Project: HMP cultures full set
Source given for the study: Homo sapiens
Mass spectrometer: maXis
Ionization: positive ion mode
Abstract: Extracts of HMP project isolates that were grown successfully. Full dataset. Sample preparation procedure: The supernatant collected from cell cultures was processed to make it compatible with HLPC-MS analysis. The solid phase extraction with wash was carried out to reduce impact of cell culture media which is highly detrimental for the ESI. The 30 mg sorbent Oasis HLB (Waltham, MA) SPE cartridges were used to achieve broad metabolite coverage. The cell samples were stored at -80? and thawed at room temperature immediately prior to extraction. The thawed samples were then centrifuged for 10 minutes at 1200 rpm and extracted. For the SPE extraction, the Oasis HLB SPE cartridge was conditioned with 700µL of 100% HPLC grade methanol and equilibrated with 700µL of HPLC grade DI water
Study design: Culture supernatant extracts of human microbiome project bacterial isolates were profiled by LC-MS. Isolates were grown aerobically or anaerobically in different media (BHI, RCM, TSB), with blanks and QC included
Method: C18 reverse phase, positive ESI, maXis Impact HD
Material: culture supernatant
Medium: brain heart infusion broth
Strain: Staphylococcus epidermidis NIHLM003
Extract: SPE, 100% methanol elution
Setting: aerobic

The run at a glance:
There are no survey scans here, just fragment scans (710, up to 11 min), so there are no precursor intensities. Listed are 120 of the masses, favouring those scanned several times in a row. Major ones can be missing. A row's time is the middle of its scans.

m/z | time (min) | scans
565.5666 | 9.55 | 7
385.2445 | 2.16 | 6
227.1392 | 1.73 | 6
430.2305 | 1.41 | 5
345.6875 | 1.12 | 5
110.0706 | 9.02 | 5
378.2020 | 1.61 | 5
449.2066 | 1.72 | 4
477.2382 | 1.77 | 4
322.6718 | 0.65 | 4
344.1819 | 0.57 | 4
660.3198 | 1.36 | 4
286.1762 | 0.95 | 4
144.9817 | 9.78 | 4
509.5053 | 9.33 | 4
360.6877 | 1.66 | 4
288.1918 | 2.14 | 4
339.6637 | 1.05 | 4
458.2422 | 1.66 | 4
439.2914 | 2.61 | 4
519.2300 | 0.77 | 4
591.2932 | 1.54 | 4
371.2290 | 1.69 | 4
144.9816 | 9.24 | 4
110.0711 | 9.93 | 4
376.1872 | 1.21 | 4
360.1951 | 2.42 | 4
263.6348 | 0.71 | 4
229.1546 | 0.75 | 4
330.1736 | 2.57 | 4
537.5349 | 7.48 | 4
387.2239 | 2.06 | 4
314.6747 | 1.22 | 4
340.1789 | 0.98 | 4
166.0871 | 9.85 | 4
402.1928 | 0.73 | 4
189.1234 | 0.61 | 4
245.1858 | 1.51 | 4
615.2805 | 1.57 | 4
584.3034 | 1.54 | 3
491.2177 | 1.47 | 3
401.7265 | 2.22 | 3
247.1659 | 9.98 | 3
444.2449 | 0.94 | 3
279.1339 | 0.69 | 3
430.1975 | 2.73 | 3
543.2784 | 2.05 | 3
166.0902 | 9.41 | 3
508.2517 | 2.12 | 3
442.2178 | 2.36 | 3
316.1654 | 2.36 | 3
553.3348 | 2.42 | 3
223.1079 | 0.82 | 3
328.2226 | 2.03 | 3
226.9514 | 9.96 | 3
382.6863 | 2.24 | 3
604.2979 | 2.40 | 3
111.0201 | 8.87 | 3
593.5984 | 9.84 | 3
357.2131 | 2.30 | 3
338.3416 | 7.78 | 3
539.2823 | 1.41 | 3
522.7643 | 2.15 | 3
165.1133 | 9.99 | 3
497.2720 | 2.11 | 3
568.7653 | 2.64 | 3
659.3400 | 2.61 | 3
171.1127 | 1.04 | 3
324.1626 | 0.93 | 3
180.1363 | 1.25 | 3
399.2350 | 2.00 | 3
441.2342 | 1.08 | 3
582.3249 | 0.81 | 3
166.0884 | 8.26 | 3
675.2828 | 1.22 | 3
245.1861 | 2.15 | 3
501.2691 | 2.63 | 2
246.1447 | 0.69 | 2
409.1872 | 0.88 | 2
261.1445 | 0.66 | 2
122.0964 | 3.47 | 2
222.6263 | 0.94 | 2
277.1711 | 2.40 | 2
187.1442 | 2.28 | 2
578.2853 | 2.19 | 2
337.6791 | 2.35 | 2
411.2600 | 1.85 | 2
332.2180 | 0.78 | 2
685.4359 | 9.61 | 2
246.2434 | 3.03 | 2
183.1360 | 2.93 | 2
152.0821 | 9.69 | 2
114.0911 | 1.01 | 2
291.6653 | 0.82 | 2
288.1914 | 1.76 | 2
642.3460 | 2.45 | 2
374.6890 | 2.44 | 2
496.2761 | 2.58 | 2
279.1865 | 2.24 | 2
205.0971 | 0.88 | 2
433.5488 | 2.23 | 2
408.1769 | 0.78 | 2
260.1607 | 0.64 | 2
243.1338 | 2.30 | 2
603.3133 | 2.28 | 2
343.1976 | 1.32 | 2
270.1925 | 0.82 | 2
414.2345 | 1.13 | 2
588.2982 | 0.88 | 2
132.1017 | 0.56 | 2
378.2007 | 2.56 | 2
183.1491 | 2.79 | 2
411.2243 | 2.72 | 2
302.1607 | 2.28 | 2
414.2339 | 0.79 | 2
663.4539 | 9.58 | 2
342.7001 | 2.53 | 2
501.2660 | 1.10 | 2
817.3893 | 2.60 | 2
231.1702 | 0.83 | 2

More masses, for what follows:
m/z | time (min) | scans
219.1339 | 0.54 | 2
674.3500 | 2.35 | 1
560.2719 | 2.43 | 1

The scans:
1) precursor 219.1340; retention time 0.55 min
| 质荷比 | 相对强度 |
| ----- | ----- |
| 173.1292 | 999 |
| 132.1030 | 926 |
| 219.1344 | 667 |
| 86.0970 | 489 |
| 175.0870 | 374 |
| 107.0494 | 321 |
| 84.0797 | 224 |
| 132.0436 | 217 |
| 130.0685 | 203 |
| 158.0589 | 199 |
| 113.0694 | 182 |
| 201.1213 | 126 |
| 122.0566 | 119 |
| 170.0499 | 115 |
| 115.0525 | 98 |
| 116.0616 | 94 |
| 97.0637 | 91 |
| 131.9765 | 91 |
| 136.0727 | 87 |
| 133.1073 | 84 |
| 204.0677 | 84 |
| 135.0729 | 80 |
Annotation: Tentatively Serylleucine, CC(C)CC(NC(=O)C(N)CO)C(=O)O or a related isomer (C9H18N2O4, [M+H]+). Likely class: Carboxylic acids and derivatives.
Peak assignments:
m/z 219.1344 C9H19N2O4+ (precursor)
m/z 201.1213 C9H17N2O3+
m/z 173.1292 C8H17N2O2+
m/z 113.0694 C5H9N2O+
m/z 107.0494 C7H7O+
m/z 97.0637 C6H9O+
m/z 86.0970 C5H12N+
m/z 84.0797 C5H10N+

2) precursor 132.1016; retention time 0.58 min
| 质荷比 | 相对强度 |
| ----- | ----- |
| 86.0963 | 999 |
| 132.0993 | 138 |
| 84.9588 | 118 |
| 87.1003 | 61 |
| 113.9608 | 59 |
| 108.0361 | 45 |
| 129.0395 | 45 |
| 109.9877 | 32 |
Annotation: Tentatively Leucine, CC(C)CC(N)C(=O)O or a related isomer (C6H13NO2, [M+H]+). Likely class: Carboxylic acids and derivatives. This scan alone may not settle the call.
Peak assignments:
m/z 86.0963 C5H12N+

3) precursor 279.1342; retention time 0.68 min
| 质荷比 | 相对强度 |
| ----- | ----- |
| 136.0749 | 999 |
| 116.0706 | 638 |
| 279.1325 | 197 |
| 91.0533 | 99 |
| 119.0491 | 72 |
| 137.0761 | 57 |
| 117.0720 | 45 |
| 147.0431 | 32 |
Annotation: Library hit: tyrosyl-proline; C14H18N2O4; [M+H]+; NC(Cc1ccc(O)cc1)C(=O)N1CCCC1C(=O)O. Class: Organic acids and derivatives > Carboxylic acids and derivatives.
Peak assignments:
m/z 279.1325 C14H19N2O4+ (precursor)
m/z 147.0431 C9H7O2+
m/z 136.0749 C8H10NO+ tyrosine immonium
m/z 119.0491 C8H7O+
m/z 116.0706 C5H10NO2+
m/z 91.0533 C7H7+ benzyl/tropylium

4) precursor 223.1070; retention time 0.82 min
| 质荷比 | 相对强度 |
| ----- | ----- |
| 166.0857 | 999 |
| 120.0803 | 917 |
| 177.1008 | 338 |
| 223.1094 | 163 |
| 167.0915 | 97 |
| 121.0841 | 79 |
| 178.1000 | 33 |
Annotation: [M+H]+, C11H14N2O3, NCC(=O)NC(Cc1ccccc1)C(=O)O, Glycyl-L-phenylalanine [level 2]. Belongs to Organic acids and derivatives > Carboxylic acids and derivatives.
Peak assignments:
m/z 223.1094 C11H15N2O3+ (precursor)
m/z 177.1008 C10H13N2O+
m/z 166.0857 C9H12NO2+
m/z 120.0803 C8H10N+ phenylalanine immonium

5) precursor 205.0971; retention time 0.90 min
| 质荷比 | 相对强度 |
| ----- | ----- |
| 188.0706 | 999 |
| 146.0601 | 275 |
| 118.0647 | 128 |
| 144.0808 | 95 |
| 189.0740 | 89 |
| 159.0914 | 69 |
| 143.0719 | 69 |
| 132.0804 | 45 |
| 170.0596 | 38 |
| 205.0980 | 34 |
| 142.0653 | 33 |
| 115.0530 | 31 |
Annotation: Tryptophan, C11H12N2O2, [M+H]+, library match (level 2). SMILES NC(Cc1c[nH]c2ccccc12)C(=O)O Could also be O=C(O)CNCc1c[nH]c2ccccc12. Compound class: Organoheterocyclic compounds / Indoles and derivatives.
Peak assignments:
m/z 205.0980 C11H13N2O2+ (precursor)
m/z 188.0706 C11H10NO2+
m/z 170.0596 C11H8NO+
m/z 159.0914 C10H11N2+
m/z 146.0601 C9H8NO+
m/z 144.0808 C10H10N+
m/z 142.0653 C10H8N+
m/z 132.0804 C9H10N+
m/z 118.0647 C8H8N+
m/z 115.0530 C9H7+

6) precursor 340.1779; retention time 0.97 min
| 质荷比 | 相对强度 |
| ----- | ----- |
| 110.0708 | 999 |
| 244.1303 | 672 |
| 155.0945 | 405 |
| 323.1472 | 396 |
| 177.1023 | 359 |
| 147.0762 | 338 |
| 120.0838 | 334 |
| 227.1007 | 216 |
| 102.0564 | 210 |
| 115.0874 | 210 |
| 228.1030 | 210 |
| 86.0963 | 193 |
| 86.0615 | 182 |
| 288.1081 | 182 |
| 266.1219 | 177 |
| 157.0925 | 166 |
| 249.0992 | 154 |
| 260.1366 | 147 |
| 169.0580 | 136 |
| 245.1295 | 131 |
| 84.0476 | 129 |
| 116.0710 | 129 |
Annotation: [M+H]+ of C18H21N5O2; probably Alogliptin, Cn1c(=O)cc(N2CCCC(N)C2)n(Cc2ccccc2C#N)c1=O or a near isomer. This scan alone may not settle the call.
Peak assignments:
m/z 323.1472 C18H19N4O2+
m/z 260.1366 C14H18N3O2+
m/z 249.0992 C14H11N5+•
m/z 245.1295 C14H17N2O2+
m/z 244.1303 C13H16N4O+•
m/z 228.1030 C14H14NO2+
m/z 177.1023 C10H13N2O+
m/z 169.0580 C5H7N5O2+•
m/z 116.0710 C5H10NO2+
m/z 115.0874 C5H11N2O+
m/z 110.0708 C5H8N3+
m/z 86.0963 C5H12N+
Chance of each structure for C18H21N5O2 [M+H]+:
Alogliptin, Cn1c(=O)cc(N2CCCC(N)C2)n(Cc2ccccc2C#N)c1=O 0.40
not listed 0.60

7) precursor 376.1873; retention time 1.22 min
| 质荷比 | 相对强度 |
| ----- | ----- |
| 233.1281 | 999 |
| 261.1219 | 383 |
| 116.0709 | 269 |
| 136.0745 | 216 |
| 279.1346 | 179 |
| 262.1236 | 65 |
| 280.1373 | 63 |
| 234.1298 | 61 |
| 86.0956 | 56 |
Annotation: [M+H]+ of C19H25N3O5; probably Pro-Tyr-Pro, O=C(NC(Cc1ccc(O)cc1)C(=O)N1CCCC1C(=O)O)C1CCCN1 or a near isomer.
Peak assignments:
m/z 279.1346 C14H19N2O4+
m/z 261.1219 C14H17N2O3+
m/z 233.1281 C13H17N2O2+
m/z 136.0745 C8H10NO+
m/z 116.0709 C5H10NO2+
m/z 86.0956 C5H12N+

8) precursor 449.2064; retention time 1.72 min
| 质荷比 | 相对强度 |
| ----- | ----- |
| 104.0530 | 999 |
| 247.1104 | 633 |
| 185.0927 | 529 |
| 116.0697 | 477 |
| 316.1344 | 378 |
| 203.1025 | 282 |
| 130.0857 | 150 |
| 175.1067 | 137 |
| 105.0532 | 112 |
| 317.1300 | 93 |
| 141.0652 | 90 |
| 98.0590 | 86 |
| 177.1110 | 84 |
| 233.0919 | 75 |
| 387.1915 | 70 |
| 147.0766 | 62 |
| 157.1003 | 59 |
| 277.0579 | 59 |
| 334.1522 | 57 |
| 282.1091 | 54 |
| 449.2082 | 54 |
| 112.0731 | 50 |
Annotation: [M+H]+ of C18H32N4O7S; probably CSCCC(NC(=O)C(NC(=O)C(N)C(C)O)C(C)O)C(=O)N1CCCC1C(=O)O or a near isomer. Likely class: Carboxylic acids and derivatives.
Peak assignments:
m/z 449.2082 C18H33N4O7S+ (precursor)
m/z 317.1300 C17H21N2O2S+
m/z 277.0579 C8H13N4O5S+
m/z 247.1104 C10H19N2O3S+
m/z 233.0919 C12H13N2O3+
m/z 203.1025 C8H15N2O4+
m/z 185.0927 C8H13N2O3+
m/z 177.1110 C8H17O4+
m/z 175.1067 C7H15N2O3+
m/z 157.1003 C12H13+
m/z 147.0766 C5H11N2O3+
m/z 141.0652 C6H9N2O2+
m/z 130.0857 C6H12NO2+
m/z 116.0697 C5H10NO2+
m/z 104.0530 C4H10NS+
m/z 98.0590 C5H8NO+

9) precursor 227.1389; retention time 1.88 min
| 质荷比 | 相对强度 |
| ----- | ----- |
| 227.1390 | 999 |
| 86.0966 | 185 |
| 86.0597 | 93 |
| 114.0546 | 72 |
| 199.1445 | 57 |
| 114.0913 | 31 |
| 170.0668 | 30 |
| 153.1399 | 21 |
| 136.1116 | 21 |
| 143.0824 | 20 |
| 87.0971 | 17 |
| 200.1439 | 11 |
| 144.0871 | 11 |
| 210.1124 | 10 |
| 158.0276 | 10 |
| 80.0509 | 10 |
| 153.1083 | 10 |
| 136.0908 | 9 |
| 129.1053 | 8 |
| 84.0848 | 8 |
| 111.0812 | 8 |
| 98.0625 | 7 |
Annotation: C11H18N2O3, [M+H]+: cyclo(L-Leu-L-4-Hyp) or an isomer (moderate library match). CC(C)CC1NC(=O)C2CC(O)CN2C1=O. Belongs to Organic acids and derivatives > Carboxylic acids and derivatives.
Peak assignments:
m/z 227.1390 C11H19N2O3+ (precursor)
m/z 210.1124 C11H16NO3+
m/z 199.1445 C10H19N2O2+
m/z 170.0668 C7H10N2O3+•
m/z 136.1116 C9H14N+
m/z 114.0913 C6H12NO+
m/z 114.0546 C5H8NO2+
m/z 86.0966 C5H12N+
m/z 86.0597 C4H8NO+

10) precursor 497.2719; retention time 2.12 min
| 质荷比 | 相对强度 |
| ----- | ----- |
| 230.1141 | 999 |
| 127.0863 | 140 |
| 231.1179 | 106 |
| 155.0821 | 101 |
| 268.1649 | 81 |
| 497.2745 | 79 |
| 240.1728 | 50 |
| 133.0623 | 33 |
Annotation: Tentatively CCC(C)C(NC(=O)C1CCCN1C(=O)CN)C(=O)N1CCCC1C(=O)NC(CC(N)=O)C(=O)O or a related isomer (C22H36N6O7, [M+H]+). Likely class: Polypeptides.
Peak assignments:
m/z 497.2745 C22H37N6O7+ (precursor)
m/z 268.1649 C13H22N3O3+
m/z 240.1728 C17H22N+
m/z 155.0821 C7H11N2O2+
m/z 127.0863 C6H11N2O+

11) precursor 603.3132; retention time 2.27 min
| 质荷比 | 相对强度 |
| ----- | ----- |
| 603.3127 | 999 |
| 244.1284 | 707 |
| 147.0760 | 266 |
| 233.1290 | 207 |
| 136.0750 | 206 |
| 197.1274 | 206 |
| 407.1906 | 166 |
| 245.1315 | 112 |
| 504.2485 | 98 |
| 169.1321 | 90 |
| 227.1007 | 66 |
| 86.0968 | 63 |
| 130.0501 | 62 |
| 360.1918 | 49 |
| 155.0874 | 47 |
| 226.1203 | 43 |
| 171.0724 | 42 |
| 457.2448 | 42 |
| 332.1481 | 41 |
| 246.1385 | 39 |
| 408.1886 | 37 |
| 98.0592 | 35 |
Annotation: [M+H]+ of C29H42N6O8; probably CC(C)C(N)C(=O)N1CCCC1C(=O)NC(Cc1ccc(O)cc1)C(=O)N1CCCC1C(=O)NC(CCC(N)=O)C(=O)O or a near isomer. Likely class: Polypeptides.
Peak assignments:
m/z 603.3127 C29H43N6O8+ (precursor)
m/z 457.2448 C24H33N4O5+
m/z 407.1906 C19H27N4O6+
m/z 360.1918 C19H26N3O4+
m/z 332.1481 C18H22NO5+
m/z 244.1284 C10H18N3O4+
m/z 233.1290 C13H17N2O2+
m/z 197.1274 C10H17N2O2+
m/z 169.1321 C9H17N2O+
m/z 147.0760 C5H11N2O3+
m/z 136.0750 C8H10NO+
m/z 130.0501 C5H8NO3+
m/z 98.0592 C5H8NO+
m/z 86.0968 C5H12N+

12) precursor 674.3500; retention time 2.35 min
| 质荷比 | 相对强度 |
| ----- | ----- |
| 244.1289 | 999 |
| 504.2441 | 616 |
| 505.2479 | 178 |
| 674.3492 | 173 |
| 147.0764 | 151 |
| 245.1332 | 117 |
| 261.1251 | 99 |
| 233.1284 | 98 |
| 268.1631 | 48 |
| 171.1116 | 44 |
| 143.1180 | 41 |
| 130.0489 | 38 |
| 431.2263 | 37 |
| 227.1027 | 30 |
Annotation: Tentatively CC(N)C(=O)NC(C(=O)N1CCCC1C(=O)NC(Cc1ccc(O)cc1)C(=O)N1CCCC1C(=O)NC(CCC(N)=O)C(=O)O)C(C)C or a related isomer (C32H47N7O9, [M+H]+).
Peak assignments:
m/z 674.3492 C32H48N7O9+ (precursor)
m/z 233.1284 C13H17N2O2+
m/z 171.1116 C8H15N2O2+
m/z 147.0764 C5H11N2O3+
m/z 143.1180 C7H15N2O+

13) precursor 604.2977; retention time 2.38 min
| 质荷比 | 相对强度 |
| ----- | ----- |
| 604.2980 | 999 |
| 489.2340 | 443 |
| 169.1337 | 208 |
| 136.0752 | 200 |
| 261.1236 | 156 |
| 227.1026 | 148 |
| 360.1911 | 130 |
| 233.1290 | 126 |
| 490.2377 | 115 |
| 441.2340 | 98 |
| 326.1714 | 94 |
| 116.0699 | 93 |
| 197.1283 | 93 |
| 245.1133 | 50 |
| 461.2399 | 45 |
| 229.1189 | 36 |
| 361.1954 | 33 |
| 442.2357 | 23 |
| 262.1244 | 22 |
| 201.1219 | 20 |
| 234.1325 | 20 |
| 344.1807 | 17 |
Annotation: [M+H]+ of C29H41N5O9; probably beta-casochemotide-1, CC(C)C(NC(=O)C1CCCN1C(=O)C(N)Cc1ccc(O)cc1)C(=O)NC(CCC(=O)O)C(=O)N1CCCC1C(=O)O or a near isomer. Likely class: Polypeptides.
Peak assignments:
m/z 604.2980 C29H42N5O9+ (precursor)
m/z 489.2340 C24H33N4O7+
m/z 360.1911 C19H26N3O4+
m/z 261.1236 C14H17N2O3+
m/z 245.1133 C10H17N2O5+
m/z 233.1290 C13H17N2O2+
m/z 229.1189 C10H17N2O4+
m/z 227.1026 C10H15N2O4+
m/z 201.1219 C9H17N2O3+
m/z 197.1283 C10H17N2O2+
m/z 169.1337 C9H17N2O+
m/z 136.0752 C8H10NO+
m/z 116.0699 C5H10NO2+

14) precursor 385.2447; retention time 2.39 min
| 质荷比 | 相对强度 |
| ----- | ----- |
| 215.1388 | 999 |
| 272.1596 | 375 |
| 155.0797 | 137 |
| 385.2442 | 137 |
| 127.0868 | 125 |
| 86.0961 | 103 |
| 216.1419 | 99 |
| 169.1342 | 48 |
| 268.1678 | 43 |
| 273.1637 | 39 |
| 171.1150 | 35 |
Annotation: C18H33N4O5+; most likely C18H32N4O5 as [M+H]+. No structure assigned. Likely class: Polypeptides.
Peak assignments:
m/z 385.2442 C18H33N4O5+ (precursor)
m/z 272.1596 C12H22N3O4+
m/z 215.1388 C10H19N2O3+
m/z 169.1342 C9H17N2O+
m/z 127.0868 C6H11N2O+
m/z 86.0961 C5H12N+
Chance of each structure for C18H32N4O5 [M+H]+:
CCC(C)C(N)C(=O)NCC(=O)N1CCCC1C(=O)NC(C(=O)O)C(C)C (in silico) 0.11
CC(C)CC(N)C(=O)NCC(=O)N1CCCC1C(=O)NC(C(=O)O)C(C)C (in silico) 0.11
not listed 0.78

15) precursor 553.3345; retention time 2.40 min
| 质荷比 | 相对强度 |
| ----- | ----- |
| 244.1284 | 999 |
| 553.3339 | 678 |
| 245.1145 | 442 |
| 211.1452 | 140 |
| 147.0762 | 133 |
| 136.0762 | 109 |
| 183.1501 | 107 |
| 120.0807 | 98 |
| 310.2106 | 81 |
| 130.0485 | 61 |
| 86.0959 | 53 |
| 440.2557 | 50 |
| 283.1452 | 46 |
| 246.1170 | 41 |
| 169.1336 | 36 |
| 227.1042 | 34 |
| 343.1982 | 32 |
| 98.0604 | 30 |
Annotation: Tentatively CC(C)CC(N)C(=O)N1CCCC1C(=O)NC(C(=O)N1CCCC1C(=O)NC(CCC(N)=O)C(=O)O)C(C)C or a related isomer (C26H44N6O7, [M+H]+).
Peak assignments:
m/z 553.3339 C26H45N6O7+ (precursor)
m/z 440.2557 C25H34N3O4+
m/z 310.2106 C16H28N3O3+
m/z 245.1145 C11H13N6O+
m/z 244.1284 C10H18N3O4+
m/z 147.0762 C5H11N2O3+
m/z 136.0762 C8H10NO+
m/z 130.0485 C5H8NO3+
m/z 120.0807 C8H10N+
m/z 86.0959 C5H12N+

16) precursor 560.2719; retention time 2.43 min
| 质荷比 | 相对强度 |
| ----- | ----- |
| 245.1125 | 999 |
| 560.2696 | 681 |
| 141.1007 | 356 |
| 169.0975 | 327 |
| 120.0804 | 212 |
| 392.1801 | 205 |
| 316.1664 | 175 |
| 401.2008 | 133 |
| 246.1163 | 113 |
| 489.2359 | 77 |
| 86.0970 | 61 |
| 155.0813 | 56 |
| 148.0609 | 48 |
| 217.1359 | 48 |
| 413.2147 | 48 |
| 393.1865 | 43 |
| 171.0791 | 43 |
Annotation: [M+H]+ of C27H37N5O8; probably CC(N)C(=O)N1CCCC1C(=O)NC(Cc1ccccc1)C(=O)N1CCCC1C(=O)NC(CCC(=O)O)C(=O)O or a near isomer. Likely class: Polypeptides.
Peak assignments:
m/z 560.2696 C27H38N5O8+ (precursor)
m/z 401.2008 C17H29N4O7+
m/z 393.1865 C21H29O7+
m/z 392.1801 C19H26N3O6+
m/z 245.1125 C10H17N2O5+
m/z 171.0791 C12H11O+
m/z 169.0975 C8H13N2O2+
m/z 155.0813 C7H11N2O2+
m/z 120.0804 C8H10N+
m/z 86.0970 C5H12N+

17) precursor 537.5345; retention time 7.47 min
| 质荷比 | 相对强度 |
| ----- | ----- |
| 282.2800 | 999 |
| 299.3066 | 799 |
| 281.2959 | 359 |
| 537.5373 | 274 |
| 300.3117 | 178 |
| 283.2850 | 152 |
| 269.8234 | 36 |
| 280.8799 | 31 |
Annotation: Tentatively N-[2-(hexadecanoylamino)ethyl]hexadecanamide, CCCCCCCCCCCCCCCC(=O)NCCNC(=O)CCCCCCCCCCCCCCC or a related isomer (C34H68N2O2, [M+H]+). Likely class: Fatty Acyls.
Peak assignments:
m/z 537.5373 C34H69N2O2+ (precursor)
m/z 299.3066 C18H39N2O+
m/z 282.2800 C18H36NO+
m/z 281.2959 C18H37N2+

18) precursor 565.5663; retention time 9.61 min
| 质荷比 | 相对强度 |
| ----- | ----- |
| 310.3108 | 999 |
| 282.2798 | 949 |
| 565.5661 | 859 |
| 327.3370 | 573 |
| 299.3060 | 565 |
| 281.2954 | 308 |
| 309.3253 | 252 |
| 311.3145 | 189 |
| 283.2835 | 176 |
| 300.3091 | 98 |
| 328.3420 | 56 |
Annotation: [M+H]+ of C36H72N2O2; probably N-[2-(hexadecanoylamino)ethyl]octadecanamide, CCCCCCCCCCCCCCCCCC(=O)NCCNC(=O)CCCCCCCCCCCCCCC or a near isomer. Likely class: Fatty Acyls.
Peak assignments:
m/z 565.5661 C36H73N2O2+ (precursor)
m/z 327.3370 C20H43N2O+
m/z 310.3108 C20H40NO+
m/z 309.3253 C20H41N2+
m/z 299.3060 C18H39N2O+
m/z 282.2798 C18H36NO+
m/z 281.2954 C18H37N2+

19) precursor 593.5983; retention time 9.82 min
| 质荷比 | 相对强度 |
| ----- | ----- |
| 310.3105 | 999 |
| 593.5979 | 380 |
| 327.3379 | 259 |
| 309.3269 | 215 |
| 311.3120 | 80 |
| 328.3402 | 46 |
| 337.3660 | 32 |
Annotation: [M+H]+ of C38H76N2O2; probably CCCCCCCCCCCCCCCCCC(=O)NCCNC(=O)CCCCCCCCCCCCCCCCC or a near isomer. Likely class: Fatty Acyls.
Peak assignments:
m/z 593.5979 C38H77N2O2+ (precursor)
m/z 327.3379 C20H43N2O+
m/z 310.3105 C20H40NO+
m/z 309.3269 C20H41N2+

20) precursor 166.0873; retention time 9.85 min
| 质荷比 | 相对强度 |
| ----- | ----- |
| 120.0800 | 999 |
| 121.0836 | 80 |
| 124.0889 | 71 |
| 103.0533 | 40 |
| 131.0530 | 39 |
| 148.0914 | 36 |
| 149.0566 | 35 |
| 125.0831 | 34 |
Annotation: Phenylalanine, C9H11NO2, [M+H]+, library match (level 2). SMILES NC(Cc1ccccc1)C(=O)O. Compound class: Organic acids and derivatives / Carboxylic acids and derivatives.
Peak assignments:
m/z 120.0800 C8H10N+
m/z 103.0533 C8H7+

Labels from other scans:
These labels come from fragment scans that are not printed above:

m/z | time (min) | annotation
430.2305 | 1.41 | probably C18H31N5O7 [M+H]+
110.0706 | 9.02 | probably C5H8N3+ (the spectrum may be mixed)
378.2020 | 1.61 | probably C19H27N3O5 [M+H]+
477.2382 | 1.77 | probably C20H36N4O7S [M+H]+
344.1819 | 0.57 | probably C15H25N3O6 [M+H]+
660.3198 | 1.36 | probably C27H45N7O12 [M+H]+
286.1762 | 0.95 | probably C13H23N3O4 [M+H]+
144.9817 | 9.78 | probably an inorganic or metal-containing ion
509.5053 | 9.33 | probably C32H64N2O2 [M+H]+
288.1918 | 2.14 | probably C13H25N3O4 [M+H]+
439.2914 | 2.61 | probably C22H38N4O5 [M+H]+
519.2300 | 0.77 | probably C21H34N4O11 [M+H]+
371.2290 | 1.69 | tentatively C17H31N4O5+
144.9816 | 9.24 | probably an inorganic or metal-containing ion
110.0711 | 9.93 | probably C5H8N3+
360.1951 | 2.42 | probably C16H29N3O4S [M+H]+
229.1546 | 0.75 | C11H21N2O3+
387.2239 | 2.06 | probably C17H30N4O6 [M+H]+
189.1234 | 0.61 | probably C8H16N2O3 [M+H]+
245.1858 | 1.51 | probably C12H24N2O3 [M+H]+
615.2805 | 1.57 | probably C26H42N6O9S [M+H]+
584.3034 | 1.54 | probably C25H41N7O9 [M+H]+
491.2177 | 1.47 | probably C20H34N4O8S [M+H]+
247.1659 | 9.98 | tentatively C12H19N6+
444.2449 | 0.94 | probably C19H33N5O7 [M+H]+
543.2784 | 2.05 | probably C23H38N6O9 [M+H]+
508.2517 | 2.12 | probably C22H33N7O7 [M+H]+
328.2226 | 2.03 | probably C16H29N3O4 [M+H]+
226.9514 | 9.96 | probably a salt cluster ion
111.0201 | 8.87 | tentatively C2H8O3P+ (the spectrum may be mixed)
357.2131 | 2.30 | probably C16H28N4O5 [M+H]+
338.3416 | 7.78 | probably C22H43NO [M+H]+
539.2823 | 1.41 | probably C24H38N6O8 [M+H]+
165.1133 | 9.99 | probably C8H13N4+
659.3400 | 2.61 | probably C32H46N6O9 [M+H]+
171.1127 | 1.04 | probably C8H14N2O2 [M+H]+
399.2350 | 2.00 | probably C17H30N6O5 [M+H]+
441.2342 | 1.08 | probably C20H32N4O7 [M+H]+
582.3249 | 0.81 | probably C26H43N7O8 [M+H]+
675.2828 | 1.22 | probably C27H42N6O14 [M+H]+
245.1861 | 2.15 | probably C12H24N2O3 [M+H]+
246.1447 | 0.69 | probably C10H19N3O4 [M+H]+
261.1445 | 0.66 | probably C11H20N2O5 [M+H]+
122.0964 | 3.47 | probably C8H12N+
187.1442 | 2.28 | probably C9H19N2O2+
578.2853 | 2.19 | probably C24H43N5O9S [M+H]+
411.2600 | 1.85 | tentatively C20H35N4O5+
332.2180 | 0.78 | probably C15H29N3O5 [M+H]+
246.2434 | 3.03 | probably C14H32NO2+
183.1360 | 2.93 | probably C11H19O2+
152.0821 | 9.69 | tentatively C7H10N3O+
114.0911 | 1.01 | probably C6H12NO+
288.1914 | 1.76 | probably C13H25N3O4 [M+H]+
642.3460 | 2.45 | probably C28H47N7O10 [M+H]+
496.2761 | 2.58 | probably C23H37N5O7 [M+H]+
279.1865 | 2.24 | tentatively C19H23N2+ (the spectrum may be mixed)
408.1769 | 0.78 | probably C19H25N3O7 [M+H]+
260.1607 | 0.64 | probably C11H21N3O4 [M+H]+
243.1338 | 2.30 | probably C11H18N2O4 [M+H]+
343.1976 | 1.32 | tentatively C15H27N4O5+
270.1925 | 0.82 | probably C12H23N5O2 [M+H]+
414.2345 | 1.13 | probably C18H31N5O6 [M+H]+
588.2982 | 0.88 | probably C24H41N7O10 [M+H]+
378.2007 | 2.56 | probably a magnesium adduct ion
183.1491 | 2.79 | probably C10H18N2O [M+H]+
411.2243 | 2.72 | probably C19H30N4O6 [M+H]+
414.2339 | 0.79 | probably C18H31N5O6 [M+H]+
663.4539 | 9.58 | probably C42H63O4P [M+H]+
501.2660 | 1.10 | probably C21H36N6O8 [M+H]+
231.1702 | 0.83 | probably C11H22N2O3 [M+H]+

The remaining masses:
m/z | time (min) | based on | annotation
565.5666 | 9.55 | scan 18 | likely N-[2-(hexadecanoylamino)ethyl]octadecanamide or an isomer, C36H72N2O2 [M+H]+, usually a lab contaminant
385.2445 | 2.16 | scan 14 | probably C18H32N4O5 [M+H]+
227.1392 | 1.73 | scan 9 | tentatively cyclo(L-Leu-L-4-Hyp) or an isomer, C11H18N2O3 [M+H]+
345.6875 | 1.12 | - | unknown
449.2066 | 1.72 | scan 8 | likely CSCCC(NC(=O)C(NC(=O)C(N)C(C)O)C(C)O)C(=O)N1CCCC1C(=O)O or an isomer, C18H32N4O7S [M+H]+
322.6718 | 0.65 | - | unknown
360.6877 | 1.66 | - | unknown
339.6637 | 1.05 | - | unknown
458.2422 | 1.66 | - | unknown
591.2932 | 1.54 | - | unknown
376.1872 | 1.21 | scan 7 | likely Pro-Tyr-Pro or an isomer, C19H25N3O5 [M+H]+
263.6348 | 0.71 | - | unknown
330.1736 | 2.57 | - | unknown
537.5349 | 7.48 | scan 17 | tentatively N-[2-(hexadecanoylamino)ethyl]hexadecanamide or an isomer, C34H68N2O2 [M+H]+, usually a lab contaminant
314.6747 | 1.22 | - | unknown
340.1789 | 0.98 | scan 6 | likely Alogliptin or an isomer, C18H21N5O2 [M+H]+
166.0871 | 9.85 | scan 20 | putatively Phenylalanine, C9H11NO2 [M+H]+
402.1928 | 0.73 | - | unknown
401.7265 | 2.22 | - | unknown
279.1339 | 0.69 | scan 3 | putatively tyrosyl-proline, C14H18N2O4 [M+H]+
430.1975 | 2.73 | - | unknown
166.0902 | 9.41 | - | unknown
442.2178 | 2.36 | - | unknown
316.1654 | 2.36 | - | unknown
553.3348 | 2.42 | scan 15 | tentatively CC(C)CC(N)C(=O)N1CCCC1C(=O)NC(C(=O)N1CCCC1C(=O)NC(CCC(N)=O)C(=O)O)C(C)C or an isomer, C26H44N6O7 [M+H]+
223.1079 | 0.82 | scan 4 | putatively Glycyl-L-phenylalanine, C11H14N2O3 [M+H]+
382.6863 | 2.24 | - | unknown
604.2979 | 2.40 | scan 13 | likely beta-casochemotide-1 or an isomer, C29H41N5O9 [M+H]+
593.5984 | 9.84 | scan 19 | likely CCCCCCCCCCCCCCCCCC(=O)NCCNC(=O)CCCCCCCCCCCCCCCCC or an isomer, C38H76N2O2 [M+H]+, usually a lab contaminant
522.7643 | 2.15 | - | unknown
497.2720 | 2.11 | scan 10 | tentatively CCC(C)C(NC(=O)C1CCCN1C(=O)CN)C(=O)N1CCCC1C(=O)NC(CC(N)=O)C(=O)O or an isomer, C22H36N6O7 [M+H]+
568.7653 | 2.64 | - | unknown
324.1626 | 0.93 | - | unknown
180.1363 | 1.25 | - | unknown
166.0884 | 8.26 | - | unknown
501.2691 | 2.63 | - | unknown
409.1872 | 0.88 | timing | probably [2M+H]+ of the molecule that gives 205.0971 (putatively Tryptophan or an isomer)
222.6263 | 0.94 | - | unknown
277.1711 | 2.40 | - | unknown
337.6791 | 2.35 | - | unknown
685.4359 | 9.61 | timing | probably [M+Na]+ of the molecule that gives 663.4539 (C42H63O4P)
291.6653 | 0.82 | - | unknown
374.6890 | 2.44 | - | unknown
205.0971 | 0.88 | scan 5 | putatively Tryptophan or an isomer, C11H12N2O2 [M+H]+
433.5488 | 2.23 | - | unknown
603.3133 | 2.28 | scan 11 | likely CC(C)C(N)C(=O)N1CCCC1C(=O)NC(Cc1ccc(O)cc1)C(=O)N1CCCC1C(=O)NC(CCC(N)=O)C(=O)O or an isomer, C29H42N6O8 [M+H]+
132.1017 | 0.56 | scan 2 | tentatively Leucine or an isomer, C6H13NO2 [M+H]+
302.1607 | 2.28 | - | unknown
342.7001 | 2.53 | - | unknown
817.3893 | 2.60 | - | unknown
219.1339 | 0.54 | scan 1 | tentatively Serylleucine or an isomer, C9H18N2O4 [M+H]+
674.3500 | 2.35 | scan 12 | tentatively CC(N)C(=O)NC(C(=O)N1CCCC1C(=O)NC(Cc1ccc(O)cc1)C(=O)N1CCCC1C(=O)NC(CCC(N)=O)C(=O)O)C(C)C or an isomer, C32H47N7O9 [M+H]+
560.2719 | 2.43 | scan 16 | likely CC(N)C(=O)N1CCCC1C(=O)NC(Cc1ccccc1)C(=O)N1CCCC1C(=O)NC(CCC(=O)O)C(=O)O or an isomer, C27H37N5O8 [M+H]+

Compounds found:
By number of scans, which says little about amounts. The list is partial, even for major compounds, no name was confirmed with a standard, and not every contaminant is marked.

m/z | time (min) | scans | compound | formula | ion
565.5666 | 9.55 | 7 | likely N-[2-(hexadecanoylamino)ethyl]octadecanamide or an isomer, usually a lab contaminant | C36H72N2O2 | [M+H]+
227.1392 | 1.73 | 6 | tentatively cyclo(L-Leu-L-4-Hyp) or an isomer | C11H18N2O3 | [M+H]+
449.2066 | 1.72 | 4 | likely CSCCC(NC(=O)C(NC(=O)C(N)C(C)O)C(C)O)C(=O)N1CCCC1C(=O)O or an isomer | C18H32N4O7S | [M+H]+
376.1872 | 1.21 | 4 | likely Pro-Tyr-Pro or an isomer | C19H25N3O5 | [M+H]+
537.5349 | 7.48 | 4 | tentatively N-[2-(hexadecanoylamino)ethyl]hexadecanamide or an isomer, usually a lab contaminant | C34H68N2O2 | [M+H]+
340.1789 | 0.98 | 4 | likely Alogliptin or an isomer | C18H21N5O2 | [M+H]+
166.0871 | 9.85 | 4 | putatively Phenylalanine | C9H11NO2 | [M+H]+
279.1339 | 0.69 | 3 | putatively tyrosyl-proline | C14H18N2O4 | [M+H]+
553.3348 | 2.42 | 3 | tentatively CC(C)CC(N)C(=O)N1CCCC1C(=O)NC(C(=O)N1CCCC1C(=O)NC(CCC(N)=O)C(=O)O)C(C)C or an isomer | C26H44N6O7 | [M+H]+
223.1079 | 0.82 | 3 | putatively Glycyl-L-phenylalanine | C11H14N2O3 | [M+H]+
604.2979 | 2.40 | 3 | likely beta-casochemotide-1 or an isomer | C29H41N5O9 | [M+H]+
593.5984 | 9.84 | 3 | likely CCCCCCCCCCCCCCCCCC(=O)NCCNC(=O)CCCCCCCCCCCCCCCCC or an isomer, usually a lab contaminant | C38H76N2O2 | [M+H]+
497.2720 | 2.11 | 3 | tentatively CCC(C)C(NC(=O)C1CCCN1C(=O)CN)C(=O)N1CCCC1C(=O)NC(CC(N)=O)C(=O)O or an isomer | C22H36N6O7 | [M+H]+
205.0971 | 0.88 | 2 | putatively Tryptophan or an isomer | C11H12N2O2 | [M+H]+
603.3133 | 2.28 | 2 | likely CC(C)C(N)C(=O)N1CCCC1C(=O)NC(Cc1ccc(O)cc1)C(=O)N1CCCC1C(=O)NC(CCC(N)=O)C(=O)O or an isomer | C29H42N6O8 | [M+H]+
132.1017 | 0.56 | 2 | tentatively Leucine or an isomer | C6H13NO2 | [M+H]+
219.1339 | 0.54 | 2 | tentatively Serylleucine or an isomer | C9H18N2O4 | [M+H]+
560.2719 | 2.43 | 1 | likely CC(N)C(=O)N1CCCC1C(=O)NC(Cc1ccccc1)C(=O)N1CCCC1C(=O)NC(CCC(=O)O)C(=O)O or an isomer | C27H37N5O8 | [M+H]+
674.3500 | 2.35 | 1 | tentatively CC(N)C(=O)NC(C(=O)N1CCCC1C(=O)NC(Cc1ccc(O)cc1)C(=O)N1CCCC1C(=O)NC(CCC(N)=O)C(=O)O)C(C)C or an isomer | C32H47N7O9 | [M+H]+